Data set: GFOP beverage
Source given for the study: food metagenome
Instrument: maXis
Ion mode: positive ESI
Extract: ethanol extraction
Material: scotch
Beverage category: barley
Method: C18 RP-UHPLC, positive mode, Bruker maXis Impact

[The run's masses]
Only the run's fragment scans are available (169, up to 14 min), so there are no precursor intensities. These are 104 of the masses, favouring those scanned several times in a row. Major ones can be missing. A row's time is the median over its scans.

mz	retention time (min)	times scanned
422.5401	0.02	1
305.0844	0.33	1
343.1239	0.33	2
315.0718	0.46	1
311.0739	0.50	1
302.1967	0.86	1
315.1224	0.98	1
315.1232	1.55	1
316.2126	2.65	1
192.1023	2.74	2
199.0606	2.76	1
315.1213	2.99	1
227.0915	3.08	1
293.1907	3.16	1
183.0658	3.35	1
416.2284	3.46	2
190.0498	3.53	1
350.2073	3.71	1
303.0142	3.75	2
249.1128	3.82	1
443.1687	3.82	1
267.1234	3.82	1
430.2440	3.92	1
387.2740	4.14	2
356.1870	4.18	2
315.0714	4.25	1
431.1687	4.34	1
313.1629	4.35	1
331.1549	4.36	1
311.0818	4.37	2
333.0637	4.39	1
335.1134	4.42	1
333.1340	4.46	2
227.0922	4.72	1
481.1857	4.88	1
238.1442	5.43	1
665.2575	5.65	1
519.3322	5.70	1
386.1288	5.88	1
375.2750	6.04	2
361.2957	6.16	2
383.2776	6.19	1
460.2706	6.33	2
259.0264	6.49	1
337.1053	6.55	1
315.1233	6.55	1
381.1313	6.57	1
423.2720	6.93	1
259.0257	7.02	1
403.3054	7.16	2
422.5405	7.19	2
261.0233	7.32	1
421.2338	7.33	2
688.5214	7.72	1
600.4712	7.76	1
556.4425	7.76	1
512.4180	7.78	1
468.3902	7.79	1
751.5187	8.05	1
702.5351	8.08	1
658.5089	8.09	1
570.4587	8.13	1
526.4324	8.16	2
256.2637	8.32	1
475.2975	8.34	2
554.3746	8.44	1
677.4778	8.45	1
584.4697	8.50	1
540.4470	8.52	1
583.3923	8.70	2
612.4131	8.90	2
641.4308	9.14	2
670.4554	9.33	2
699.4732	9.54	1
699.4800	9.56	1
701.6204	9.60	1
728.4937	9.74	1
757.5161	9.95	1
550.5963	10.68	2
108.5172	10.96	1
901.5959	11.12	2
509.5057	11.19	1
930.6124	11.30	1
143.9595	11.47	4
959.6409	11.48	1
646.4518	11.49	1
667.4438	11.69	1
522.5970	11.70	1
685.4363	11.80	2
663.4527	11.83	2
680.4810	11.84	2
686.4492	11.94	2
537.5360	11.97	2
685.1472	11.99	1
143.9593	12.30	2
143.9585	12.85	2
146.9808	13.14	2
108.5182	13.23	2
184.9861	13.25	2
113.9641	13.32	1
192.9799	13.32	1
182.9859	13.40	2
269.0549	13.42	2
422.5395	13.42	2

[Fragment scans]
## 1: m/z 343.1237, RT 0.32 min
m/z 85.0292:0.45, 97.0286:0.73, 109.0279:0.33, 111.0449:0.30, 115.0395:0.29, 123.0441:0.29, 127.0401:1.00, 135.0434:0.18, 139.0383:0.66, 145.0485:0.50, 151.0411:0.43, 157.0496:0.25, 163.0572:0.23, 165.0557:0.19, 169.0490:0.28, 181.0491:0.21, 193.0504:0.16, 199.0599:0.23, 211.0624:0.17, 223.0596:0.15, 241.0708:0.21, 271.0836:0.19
Likely formula C12H22O11 ([M+H]+, ion C12H23O11+). Confidence 0.96.
Assigned peaks:
  85.0292 C4H5O2+
  97.0286 C5H5O2+
  109.0279 C6H5O2+
  111.0449 C6H7O2+
  115.0395 C5H7O3+
  123.0441 C7H7O2+
  127.0401 C6H7O3+
  135.0434 C8H7O2+
  139.0383 C7H7O3+
  145.0485 C6H9O4+
  157.0496 C7H9O4+
  165.0557 C9H9O3+
  169.0490 C8H9O4+
  181.0491 C9H9O4+
  193.0504 C10H9O4+
  199.0599 C9H11O5+
  223.0596 C11H11O5+
  241.0708 C11H13O6+
Candidates for C12H22O11 [M+H]+, with the chance of each:
  O=C(C(O)C(O)C(O)C(O)CO)C1OC(CO)C(O)C(O)C1O (15%)
  O=CC(OC(C=O)C(O)C(O)C(O)CO)C(O)C(O)C(O)CO (7%)
  OCC1OC(C2(O)C(O)C(O)OC(CO)C2O)C(O)C(O)C1O (4%)
  none of these (74%)

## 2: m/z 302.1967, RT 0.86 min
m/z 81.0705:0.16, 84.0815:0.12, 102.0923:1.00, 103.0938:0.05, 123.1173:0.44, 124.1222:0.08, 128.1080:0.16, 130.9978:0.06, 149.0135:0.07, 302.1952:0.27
[M+H]+ of C15H27NO5; best candidate, uncertain: CC1(C)CC(OC(=O)CCC(=O)O)CC(C)(C)N1CCO. Confidence 0.65.
Assigned peaks:
  81.0705 C6H9+
  84.0815 C5H10N+
  102.0923 C5H12NO+
  123.1173 C9H15+
  128.1080 C7H14NO+
  130.9978 C4H3O5+
  302.1952 precursor
Candidates for C15H27NO5 [M+H]+, with the chance of each:
  CC1(C)CC(OC(=O)CCC(=O)O)CC(C)(C)N1CCO (65%)
  CC1(C)CC(O)CC(C)(C)N1CCOC(=O)CCC(=O)O (5%)
  CCON1C(C)(C)CC(OC(=O)CCC(=O)O)CC1(C)C (4%)
  CC(O)N1C(C)(C)CC(OC(=O)CCC(=O)O)CC1(C)C (3%)
  none of these (23%)

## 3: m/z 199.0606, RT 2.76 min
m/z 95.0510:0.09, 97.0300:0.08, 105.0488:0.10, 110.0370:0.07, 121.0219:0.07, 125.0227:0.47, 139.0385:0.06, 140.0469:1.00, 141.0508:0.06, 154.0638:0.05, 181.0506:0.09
Likely Syringic acid, COc1cc(C(=O)O)cc(OC)c1O (C9H10O5, [M+H]+). Confidence 0.74.
Assigned peaks:
  125.0227 C6H5O3+ (loss of C3H6O2)
  139.0385 C7H7O3+ (loss of C2H4O2)
  140.0469 C7H8O3+•
  181.0506 C9H9O4+ (loss of H2O)
Candidates for C9H10O5 [M+H]+, with the chance of each:
  Syringic acid, COc1cc(C(=O)O)cc(OC)c1O (74%)
  none of these (26%)

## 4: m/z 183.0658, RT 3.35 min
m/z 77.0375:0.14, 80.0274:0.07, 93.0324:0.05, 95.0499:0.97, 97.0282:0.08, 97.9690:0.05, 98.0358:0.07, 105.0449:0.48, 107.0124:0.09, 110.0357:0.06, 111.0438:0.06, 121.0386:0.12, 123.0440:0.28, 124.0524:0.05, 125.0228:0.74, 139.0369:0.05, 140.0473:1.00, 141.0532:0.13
[M+H]+ of C9H10O4; a weak lead is Syringaldehyde, COc1cc(C=O)cc(OC)c1O or something close to it. Confidence 0.62.
Assigned peaks:
  77.0375 C6H5+
  93.0324 C6H5O+ (loss of C3H6O3)
  95.0499 C6H7O+ (loss of C3H4O3)
  97.0282 C5H5O2+ (loss of C4H6O2)
  111.0438 C6H7O2+ (loss of C3H4O2)
  123.0440 C7H7O2+ (loss of C2H4O2)
  125.0228 C6H5O3+ (loss of C3H6O)
  140.0473 C7H8O3+•
Candidates for C9H10O4 [M+H]+, with the chance of each:
  Syringaldehyde, COc1cc(C=O)cc(OC)c1O (38%)
  none of these (62%)

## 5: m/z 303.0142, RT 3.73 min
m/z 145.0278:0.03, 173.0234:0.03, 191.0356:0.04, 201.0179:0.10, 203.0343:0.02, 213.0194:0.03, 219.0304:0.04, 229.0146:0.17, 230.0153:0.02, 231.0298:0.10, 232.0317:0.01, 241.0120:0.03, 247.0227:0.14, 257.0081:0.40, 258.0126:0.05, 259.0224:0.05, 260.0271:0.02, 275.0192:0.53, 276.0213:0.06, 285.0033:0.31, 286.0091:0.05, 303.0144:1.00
Putatively Ellagic acid (C14H6O8, [M+H]+): O=c1oc2c(O)c(O)cc3c(=O)oc4c(O)c(O)cc1c4c23.
Assigned peaks:
  203.0343 C11H7O4+ (loss of C3O4)
  219.0304 C11H7O5+ (loss of C3O3)
  231.0298 C12H7O5+ (loss of C2O3)
  247.0227 C12H7O6+ (loss of C2O2)
  259.0224 C13H7O6+ (loss of CO2)
  275.0192 C13H7O7+ (loss of CO)
  303.0144 precursor

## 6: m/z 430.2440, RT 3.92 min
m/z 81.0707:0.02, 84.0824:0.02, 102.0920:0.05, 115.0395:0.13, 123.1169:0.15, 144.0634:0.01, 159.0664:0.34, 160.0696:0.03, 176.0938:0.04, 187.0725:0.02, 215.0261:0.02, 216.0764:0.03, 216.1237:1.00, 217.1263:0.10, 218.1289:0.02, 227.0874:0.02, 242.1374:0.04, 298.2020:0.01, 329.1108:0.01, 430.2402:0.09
Likely COC(=O)CCC(=O)OCCN1C(C)(C)CC(OC(=O)CCC(=O)OC)CC1(C)C (C21H35NO8, [M+H]+). Confidence 0.78.
Assigned peaks:
  102.0920 C5H12NO+
  115.0395 C5H7O3+
  123.1169 C9H15+
  159.0664 C7H11O4+
  216.1237 C10H18NO4+
  242.1374 C12H20NO4+
  430.2402 precursor
Candidates for C21H35NO8 [M+H]+, with the chance of each:
  COC(=O)CCC(=O)OCCN1C(C)(C)CC(OC(=O)CCC(=O)OC)CC1(C)C (78%)
  none of these (22%)

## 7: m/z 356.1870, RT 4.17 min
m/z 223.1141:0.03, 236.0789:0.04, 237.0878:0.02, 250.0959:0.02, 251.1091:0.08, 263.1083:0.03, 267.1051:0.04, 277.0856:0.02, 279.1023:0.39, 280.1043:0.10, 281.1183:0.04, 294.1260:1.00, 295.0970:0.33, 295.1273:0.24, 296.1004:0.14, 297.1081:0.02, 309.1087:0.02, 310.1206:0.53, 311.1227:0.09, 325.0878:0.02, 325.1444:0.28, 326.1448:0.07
Neutral formula C21H25NO4 ([M+H]+); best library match Glaucine, SMILES COc1cc2c(cc1OC)-c1c(OC)c(OC)cc3c1C(C2)N(C)CC3.
Assigned peaks:
  279.1023 C18H15O3+
  294.1260 C19H18O3+•
  310.1206 C19H18O4+•
  325.1444 C20H21O4+ (loss of CH5N)

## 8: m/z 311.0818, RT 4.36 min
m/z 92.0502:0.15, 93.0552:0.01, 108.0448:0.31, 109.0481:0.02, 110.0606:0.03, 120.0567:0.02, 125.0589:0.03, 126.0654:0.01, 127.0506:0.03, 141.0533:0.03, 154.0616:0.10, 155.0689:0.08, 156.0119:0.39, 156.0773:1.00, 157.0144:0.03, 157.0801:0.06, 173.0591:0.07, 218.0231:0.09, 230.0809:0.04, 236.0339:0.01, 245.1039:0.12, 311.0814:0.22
Likely Sulfadimethoxine, COc1cc(NS(=O)(=O)c2ccc(N)cc2)nc(OC)n1 (C12H14N4O4S, [M+H]+). Confidence 0.79.
Assigned peaks:
  92.0502 C6H6N+
  108.0448 C6H6NO+
  154.0616 C6H8N3O2+
  156.0119 C6H6NO2S+
  156.0773 C6H10N3O2+
  218.0231 C6H8N3O4S+ (loss of C6H7N)
  245.1039 C12H13N4O2+ (loss of H2O2S)
  311.0814 precursor
Candidates for C12H14N4O4S [M+H]+, with the chance of each:
  Sulfadimethoxine, COc1cc(NS(=O)(=O)c2ccc(N)cc2)nc(OC)n1 (79%)
  sulphamoprine, COc1cc(OC)nc(NS(=O)(=O)c2ccc(N)cc2)n1 (9%)
  Sulfadoxine, COc1ncnc(NS(=O)(=O)c2ccc(N)cc2)c1OC (5%)
  none of these (7%)

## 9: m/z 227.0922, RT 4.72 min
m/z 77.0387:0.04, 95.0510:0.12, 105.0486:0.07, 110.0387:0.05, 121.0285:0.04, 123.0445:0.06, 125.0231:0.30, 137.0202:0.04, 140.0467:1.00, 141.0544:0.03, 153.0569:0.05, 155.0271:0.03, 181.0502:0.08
[M+H]+ of C11H14O5; best candidate, uncertain: ethyl 4-hydroxy-3,5-dimethoxybenzoate, CCOC(=O)c1cc(OC)c(O)c(OC)c1. Confidence 0.67.
Assigned peaks:
  121.0285 C7H5O2+
  123.0445 C7H7O2+
  125.0231 C6H5O3+
  140.0467 C7H8O3+•
  181.0502 C9H9O4+ (loss of C2H6O)
Candidates for C11H14O5 [M+H]+, with the chance of each:
  ethyl 4-hydroxy-3,5-dimethoxybenzoate, CCOC(=O)c1cc(OC)c(O)c(OC)c1 (67%)
  COc1cc(C(=O)CCO)cc(OC)c1O (8%)
  none of these (25%)

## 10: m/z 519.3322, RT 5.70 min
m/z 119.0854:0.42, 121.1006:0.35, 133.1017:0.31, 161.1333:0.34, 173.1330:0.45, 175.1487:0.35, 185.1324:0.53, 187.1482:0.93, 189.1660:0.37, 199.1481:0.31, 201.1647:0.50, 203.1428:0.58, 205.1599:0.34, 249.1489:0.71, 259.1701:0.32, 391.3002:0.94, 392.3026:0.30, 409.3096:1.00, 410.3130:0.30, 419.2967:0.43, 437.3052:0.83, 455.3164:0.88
[M+H]+ of C30H46O7; a weak lead is CC1(C)CCC2(C(=O)O)CCC3(C)C(=CCC4C5(C)CC(O)C(O)C(C)(C(=O)O)C5CCC43C)C2C1O or something close to it. Confidence 0.68.
Assigned peaks:
  119.0854 C9H11+
  121.1006 C9H13+
  133.1017 C10H13+
  161.1333 C12H17+
  173.1330 C13H17+
  175.1487 C13H19+
  185.1324 C14H17+
  187.1482 C14H19+
  199.1481 C15H19+
  201.1647 C15H21+
  203.1428 C14H19O+
  205.1599 C14H21O+
  249.1489 C15H21O3+
  259.1701 C17H23O2+
  391.3002 C28H39O+
  409.3096 C28H41O2+
  419.2967 C29H39O2+
  437.3052 C29H41O3+
  455.3164 C29H43O4+ (loss of CH2O2 + H2O)
Candidates for C30H46O7 [M+H]+, with the chance of each:
  CC1(C)CCC2(C(=O)O)CCC3(C)C(=CCC4C5(C)CC(O)C(O)C(C)(C(=O)O)C5CCC43C)C2C1O (11%)
  Corosin, CC1CCC2(C(=O)O)CCC3(C)C(=CCC4C5(C)CC(O)C(O)C(C)(C(=O)O)C5CCC43C)C2C1(C)O (4%)
  none of these (85%)

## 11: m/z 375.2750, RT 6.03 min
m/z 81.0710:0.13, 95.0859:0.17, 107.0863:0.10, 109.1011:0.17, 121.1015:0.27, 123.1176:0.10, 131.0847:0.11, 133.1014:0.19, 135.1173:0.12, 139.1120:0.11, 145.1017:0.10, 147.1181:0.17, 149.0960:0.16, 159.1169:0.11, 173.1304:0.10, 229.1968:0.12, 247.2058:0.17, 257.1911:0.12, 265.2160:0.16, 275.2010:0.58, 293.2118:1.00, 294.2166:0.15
Likely formula C20H38O6 ([M+H]+, ion C20H39O6+). Confidence 0.97.
Assigned peaks:
  81.0710 C6H9+
  95.0859 C7H11+
  107.0863 C8H11+
  109.1011 C8H13+
  121.1015 C9H13+
  123.1176 C9H15+
  131.0847 C10H11+
  133.1014 C10H13+
  135.1173 C10H15+
  139.1120 C9H15O+
  145.1017 C11H13+
  147.1181 C11H15+
  149.0960 C10H13O+
  159.1169 C12H15+
  229.1968 C17H25+
  247.2058 C17H27O+
  257.1911 C18H25O+
  265.2160 C17H29O2+
  275.2010 C18H27O2+
  293.2118 C18H29O3+
Candidates for C20H38O6 [M+H]+, with the chance of each:
  Dimethyl (+/-)-phloionate, COC(=O)CCCCCCCC(O)C(O)CCCCCCCC(=O)OC (12%)
  CCOC(=O)CCCCCCCC(O)C(O)CCCCCCCC(=O)O (in silico) (6%)
  none of these (82%)

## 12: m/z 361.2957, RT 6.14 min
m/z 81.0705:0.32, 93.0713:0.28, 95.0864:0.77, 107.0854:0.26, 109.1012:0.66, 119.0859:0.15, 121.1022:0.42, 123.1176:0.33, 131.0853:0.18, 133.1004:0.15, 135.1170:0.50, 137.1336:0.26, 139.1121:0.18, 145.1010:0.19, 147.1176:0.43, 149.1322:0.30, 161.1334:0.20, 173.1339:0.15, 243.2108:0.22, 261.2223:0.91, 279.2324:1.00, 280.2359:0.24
Likely formula C20H40O5 ([M+H]+, ion C20H41O5+). Confidence 0.97.
Assigned peaks:
  81.0705 C6H9+
  95.0864 C7H11+
  107.0854 C8H11+
  109.1012 C8H13+
  119.0859 C9H11+
  121.1022 C9H13+
  123.1176 C9H15+
  131.0853 C10H11+
  133.1004 C10H13+
  135.1170 C10H15+
  137.1336 C10H17+
  139.1121 C9H15O+
  145.1010 C11H13+
  147.1176 C11H15+
  149.1322 C11H17+
  161.1334 C12H17+
  243.2108 C18H27+
  261.2223 C18H29O+
  279.2324 C18H31O2+

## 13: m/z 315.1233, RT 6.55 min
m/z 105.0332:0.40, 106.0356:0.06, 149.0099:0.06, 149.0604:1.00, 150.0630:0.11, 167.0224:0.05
[M+H]+ of C18H18O5; probably Diethylene glycol dibenzoate, O=C(OCCOCCOC(=O)c1ccccc1)c1ccccc1 or a near isomer. Confidence 0.89.
Assigned peaks:
  105.0332 C7H5O+
  149.0604 C9H9O2+
Candidates for C18H18O5 [M+H]+, with the chance of each:
  Diethylene glycol dibenzoate, O=C(OCCOCCOC(=O)c1ccccc1)c1ccccc1 (42%)
  none of these (58%)

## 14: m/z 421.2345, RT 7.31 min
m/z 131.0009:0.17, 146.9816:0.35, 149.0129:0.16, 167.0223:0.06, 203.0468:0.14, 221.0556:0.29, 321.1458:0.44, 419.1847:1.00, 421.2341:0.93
C18H39O7P, seen as [M+Na]+; assigned to Tri(butoxyethyl)phosphate, CCCCOCCOP(=O)(OCCOCCCC)OCCOCCCC.

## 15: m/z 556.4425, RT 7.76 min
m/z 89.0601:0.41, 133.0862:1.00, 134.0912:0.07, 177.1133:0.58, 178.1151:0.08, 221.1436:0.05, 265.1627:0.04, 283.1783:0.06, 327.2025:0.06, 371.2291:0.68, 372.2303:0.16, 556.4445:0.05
[M+NH4]+ of C28H58O9; a weak lead is Octaethylene glycol monododecyl ether, CCCCCCCCCCCCOCCOCCOCCOCCOCCOCCOCCOCCO or something close to it. Confidence 0.65.
Assigned peaks:
  89.0601 C4H9O2+
  133.0862 C6H13O3+
  177.1133 C8H17O4+
  265.1627 C12H25O6+
  327.2025 C14H31O8+
  371.2291 C16H35O9+
  556.4445 precursor

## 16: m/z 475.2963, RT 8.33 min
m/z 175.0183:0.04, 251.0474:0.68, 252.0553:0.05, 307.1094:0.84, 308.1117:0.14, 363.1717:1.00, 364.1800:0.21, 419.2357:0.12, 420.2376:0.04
Likely formula C28H43O4P ([M+H]+, ion C28H44O4P+). Confidence 0.90.
Assigned peaks:
  307.1094 C16H20O4P+
  363.1717 C20H28O4P+
  364.1800 C20H29O4P+•
  419.2357 C24H36O4P+ (loss of C4H8)

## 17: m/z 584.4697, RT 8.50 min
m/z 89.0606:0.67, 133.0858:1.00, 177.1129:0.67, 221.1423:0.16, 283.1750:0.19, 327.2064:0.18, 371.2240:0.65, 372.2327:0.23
[M+NH4]+ of C30H62O9; a weak lead is CCCCCCCCCCCCCCOCCOCCOCCOCCOCCOCCOCCOCCO or something close to it. Confidence 0.58.
Assigned peaks:
  89.0606 C4H9O2+
  133.0858 C6H13O3+
  177.1129 C8H17O4+
  221.1423 C13H19NO2+•
  283.1750 C12H27O7+

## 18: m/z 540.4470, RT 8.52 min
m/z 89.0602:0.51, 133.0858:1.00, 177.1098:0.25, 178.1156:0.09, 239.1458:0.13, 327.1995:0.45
[M+NH4]+ of C28H58O8; a weak lead is CCCCCCCCCCCCCCOCCOCCOCCOCCOCCOCCOCCO or something close to it. Confidence 0.59.
Assigned peaks:
  327.1995 C14H31O8+

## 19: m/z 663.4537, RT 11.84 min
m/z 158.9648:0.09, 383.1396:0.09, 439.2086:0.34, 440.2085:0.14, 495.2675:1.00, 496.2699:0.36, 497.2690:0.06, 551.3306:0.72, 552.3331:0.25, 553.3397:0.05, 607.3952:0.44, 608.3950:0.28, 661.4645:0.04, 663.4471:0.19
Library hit: Tris(2,4-di-tert-butylphenyl)phosphate; C42H63O4P; [M+H]+; CC(C)(C)c1ccc(OP(=O)(Oc2ccc(C(C)(C)C)cc2C(C)(C)C)Oc2ccc(C(C)(C)C)cc2C(C)(C)C)c(C(C)(C)C)c1.
Assigned peaks:
  383.1396 C22H24O4P+
  440.2085 C26H33O4P+•
  495.2675 C30H40O4P+
  551.3306 C34H48O4P+
  607.3952 C38H56O4P+ (loss of C4H8)
  608.3950 C38H57O4P+•
  663.4471 precursor

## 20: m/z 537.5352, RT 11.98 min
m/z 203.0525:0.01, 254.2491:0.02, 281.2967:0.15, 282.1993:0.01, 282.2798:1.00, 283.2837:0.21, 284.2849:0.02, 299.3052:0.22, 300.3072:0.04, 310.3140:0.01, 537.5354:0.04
[M+H]+ of C34H68N2O2; a weak lead is N-[2-(hexadecanoylamino)ethyl]hexadecanamide, CCCCCCCCCCCCCCCC(=O)NCCNC(=O)CCCCCCCCCCCCCCC or something close to it. Confidence 0.68. Class: Fatty Acyls.
Assigned peaks:
  281.2967 C18H37N2+
  282.2798 C18H36NO+
  299.3052 C18H39N2O+
  537.5354 precursor

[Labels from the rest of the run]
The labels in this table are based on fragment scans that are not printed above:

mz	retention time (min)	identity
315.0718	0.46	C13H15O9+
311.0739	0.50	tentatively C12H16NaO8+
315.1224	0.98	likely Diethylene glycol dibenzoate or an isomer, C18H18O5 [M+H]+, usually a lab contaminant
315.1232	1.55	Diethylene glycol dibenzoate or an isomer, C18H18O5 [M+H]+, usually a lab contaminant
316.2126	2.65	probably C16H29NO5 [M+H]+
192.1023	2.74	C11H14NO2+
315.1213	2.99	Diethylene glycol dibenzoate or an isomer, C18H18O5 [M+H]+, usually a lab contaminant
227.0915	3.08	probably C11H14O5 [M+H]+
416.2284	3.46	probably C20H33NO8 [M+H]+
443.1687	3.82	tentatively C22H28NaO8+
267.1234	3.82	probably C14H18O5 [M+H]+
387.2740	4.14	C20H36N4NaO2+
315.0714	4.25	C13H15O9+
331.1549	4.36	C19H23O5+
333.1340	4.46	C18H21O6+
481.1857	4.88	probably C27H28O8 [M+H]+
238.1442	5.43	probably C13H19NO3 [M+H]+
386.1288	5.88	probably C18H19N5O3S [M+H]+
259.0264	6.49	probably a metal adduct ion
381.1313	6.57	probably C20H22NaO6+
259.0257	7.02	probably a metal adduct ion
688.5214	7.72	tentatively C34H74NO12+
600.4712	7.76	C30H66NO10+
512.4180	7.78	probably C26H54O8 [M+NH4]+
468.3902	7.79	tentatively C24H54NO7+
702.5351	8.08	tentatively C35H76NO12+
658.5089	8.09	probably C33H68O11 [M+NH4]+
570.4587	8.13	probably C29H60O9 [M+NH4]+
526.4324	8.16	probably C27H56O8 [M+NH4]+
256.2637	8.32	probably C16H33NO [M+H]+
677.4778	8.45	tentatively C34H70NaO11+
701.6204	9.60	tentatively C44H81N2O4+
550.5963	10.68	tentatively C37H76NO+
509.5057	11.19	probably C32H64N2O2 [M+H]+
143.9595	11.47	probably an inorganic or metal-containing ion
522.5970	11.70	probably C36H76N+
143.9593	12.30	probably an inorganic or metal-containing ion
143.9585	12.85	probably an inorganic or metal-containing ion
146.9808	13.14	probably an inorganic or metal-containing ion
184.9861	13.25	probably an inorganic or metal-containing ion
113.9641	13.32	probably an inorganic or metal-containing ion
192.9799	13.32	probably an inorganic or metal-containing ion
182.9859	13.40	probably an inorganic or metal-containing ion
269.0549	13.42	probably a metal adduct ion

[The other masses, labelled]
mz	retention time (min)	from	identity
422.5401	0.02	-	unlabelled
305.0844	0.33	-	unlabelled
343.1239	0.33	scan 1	probably C12H22O11 [M+H]+
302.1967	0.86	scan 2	tentatively CC1(C)CC(OC(=O)CCC(=O)O)CC(C)(C)N1CCO, C15H27NO5 [M+H]+, usually a lab contaminant
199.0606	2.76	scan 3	likely Syringic acid, C9H10O5 [M+H]+
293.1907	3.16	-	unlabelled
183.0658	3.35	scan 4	tentatively Syringaldehyde or an isomer, C9H10O4 [M+H]+
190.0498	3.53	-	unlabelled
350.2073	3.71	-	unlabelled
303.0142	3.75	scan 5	putatively Ellagic acid, C14H6O8 [M+H]+
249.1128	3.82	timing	probably [M+H-H2O]+ of the molecule that gives 267.1234 (C14H18O5)
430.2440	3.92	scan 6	likely COC(=O)CCC(=O)OCCN1C(C)(C)CC(OC(=O)CCC(=O)OC)CC1(C)C, C21H35NO8 [M+H]+, usually a lab contaminant
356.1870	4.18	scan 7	putatively Glaucine, C21H25NO4 [M+H]+
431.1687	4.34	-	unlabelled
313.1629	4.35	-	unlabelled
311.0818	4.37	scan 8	likely Sulfadimethoxine, C12H14N4O4S [M+H]+, often an added standard
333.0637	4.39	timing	probably [M+Na]+ of the molecule that gives 311.0818 (likely Sulfadimethoxine), often an added standard
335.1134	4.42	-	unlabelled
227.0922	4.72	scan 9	tentatively ethyl 4-hydroxy-3,5-dimethoxybenzoate, C11H14O5 [M+H]+
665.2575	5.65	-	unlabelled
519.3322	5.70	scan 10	tentatively CC1(C)CCC2(C(=O)O)CCC3(C)C(=CCC4C5(C)CC(O)C(O)C(C)(C(=O)O)C5CCC43C)C2C1O or an isomer, C30H46O7 [M+H]+
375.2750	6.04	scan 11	probably C20H38O6 [M+H]+
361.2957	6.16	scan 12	probably C20H40O5 [M+H]+
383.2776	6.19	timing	probably [M+Na]+ of the molecule that gives 361.2957 (C20H40O5)
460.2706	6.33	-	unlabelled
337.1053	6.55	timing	probably [M+Na]+ of the molecule that gives 315.1233 (likely Diethylene glycol dibenzoate or an isomer), usually a lab contaminant
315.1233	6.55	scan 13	likely Diethylene glycol dibenzoate or an isomer, C18H18O5 [M+H]+, usually a lab contaminant
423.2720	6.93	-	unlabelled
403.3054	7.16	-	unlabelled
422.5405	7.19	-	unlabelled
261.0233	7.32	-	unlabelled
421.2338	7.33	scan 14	likely Tri(butoxyethyl)phosphate, C18H39O7P [M+Na]+, usually a lab contaminant
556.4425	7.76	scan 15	tentatively Octaethylene glycol monododecyl ether or an isomer, C28H58O9 [M+NH4]+, usually a lab contaminant
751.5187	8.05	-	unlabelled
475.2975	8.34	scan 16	probably C28H43O4P [M+H]+
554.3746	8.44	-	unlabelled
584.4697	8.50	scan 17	tentatively CCCCCCCCCCCCCCOCCOCCOCCOCCOCCOCCOCCOCCO or an isomer, C30H62O9 [M+NH4]+, usually a lab contaminant
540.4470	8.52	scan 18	tentatively CCCCCCCCCCCCCCOCCOCCOCCOCCOCCOCCOCCO or an isomer, C28H58O8 [M+NH4]+, usually a lab contaminant
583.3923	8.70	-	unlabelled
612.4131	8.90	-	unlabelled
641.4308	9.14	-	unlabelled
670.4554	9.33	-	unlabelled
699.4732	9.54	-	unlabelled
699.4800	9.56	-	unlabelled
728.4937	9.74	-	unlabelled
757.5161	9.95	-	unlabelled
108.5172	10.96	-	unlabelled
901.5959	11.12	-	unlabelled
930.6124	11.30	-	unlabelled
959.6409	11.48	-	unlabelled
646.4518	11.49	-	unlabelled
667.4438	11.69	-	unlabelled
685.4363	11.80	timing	probably [M+Na]+ of the molecule that gives 663.4527 (putatively Tris(2,4-di-tert-butylphenyl)phosphate), usually a lab contaminant
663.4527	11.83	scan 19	putatively Tris(2,4-di-tert-butylphenyl)phosphate, C42H63O4P [M+H]+, usually a lab contaminant
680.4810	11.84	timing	probably [M+NH4]+ of the molecule that gives 663.4527 (putatively Tris(2,4-di-tert-butylphenyl)phosphate), usually a lab contaminant
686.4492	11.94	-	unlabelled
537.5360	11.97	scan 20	tentatively N-[2-(hexadecanoylamino)ethyl]hexadecanamide or an isomer, C34H68N2O2 [M+H]+, usually a lab contaminant
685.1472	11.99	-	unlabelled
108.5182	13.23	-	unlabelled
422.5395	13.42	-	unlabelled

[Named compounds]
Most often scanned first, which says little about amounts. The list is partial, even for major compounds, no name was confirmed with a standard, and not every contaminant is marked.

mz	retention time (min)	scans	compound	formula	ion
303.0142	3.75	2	putatively Ellagic acid	C14H6O8	[M+H]+
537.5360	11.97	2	tentatively N-[2-(hexadecanoylamino)ethyl]hexadecanamide or an isomer, usually a lab contaminant	C34H68N2O2	[M+H]+
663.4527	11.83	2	putatively Tris(2,4-di-tert-butylphenyl)phosphate, usually a lab contaminant	C42H63O4P	[M+H]+
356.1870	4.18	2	putatively Glaucine	C21H25NO4	[M+H]+
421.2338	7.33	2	likely Tri(butoxyethyl)phosphate, usually a lab contaminant	C18H39O7P	[M+Na]+
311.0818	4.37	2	likely Sulfadimethoxine, often an added standard	C12H14N4O4S	[M+H]+
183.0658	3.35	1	tentatively Syringaldehyde or an isomer	C9H10O4	[M+H]+
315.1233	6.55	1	likely Diethylene glycol dibenzoate or an isomer, usually a lab contaminant	C18H18O5	[M+H]+
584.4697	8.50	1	tentatively CCCCCCCCCCCCCCOCCOCCOCCOCCOCCOCCOCCOCCO or an isomer, usually a lab contaminant	C30H62O9	[M+NH4]+
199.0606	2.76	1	likely Syringic acid	C9H10O5	[M+H]+
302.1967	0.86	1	tentatively CC1(C)CC(OC(=O)CCC(=O)O)CC(C)(C)N1CCO, usually a lab contaminant	C15H27NO5	[M+H]+
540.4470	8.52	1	tentatively CCCCCCCCCCCCCCOCCOCCOCCOCCOCCOCCOCCO or an isomer, usually a lab contaminant	C28H58O8	[M+NH4]+
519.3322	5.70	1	tentatively CC1(C)CCC2(C(=O)O)CCC3(C)C(=CCC4C5(C)CC(O)C(O)C(C)(C(=O)O)C5CCC43C)C2C1O or an isomer	C30H46O7	[M+H]+
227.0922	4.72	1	tentatively ethyl 4-hydroxy-3,5-dimethoxybenzoate	C11H14O5	[M+H]+
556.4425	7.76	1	tentatively Octaethylene glycol monododecyl ether or an isomer, usually a lab contaminant	C28H58O9	[M+NH4]+
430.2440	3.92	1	likely COC(=O)CCC(=O)OCCN1C(C)(C)CC(OC(=O)CCC(=O)OC)CC1(C)C, usually a lab contaminant	C21H35NO8	[M+H]+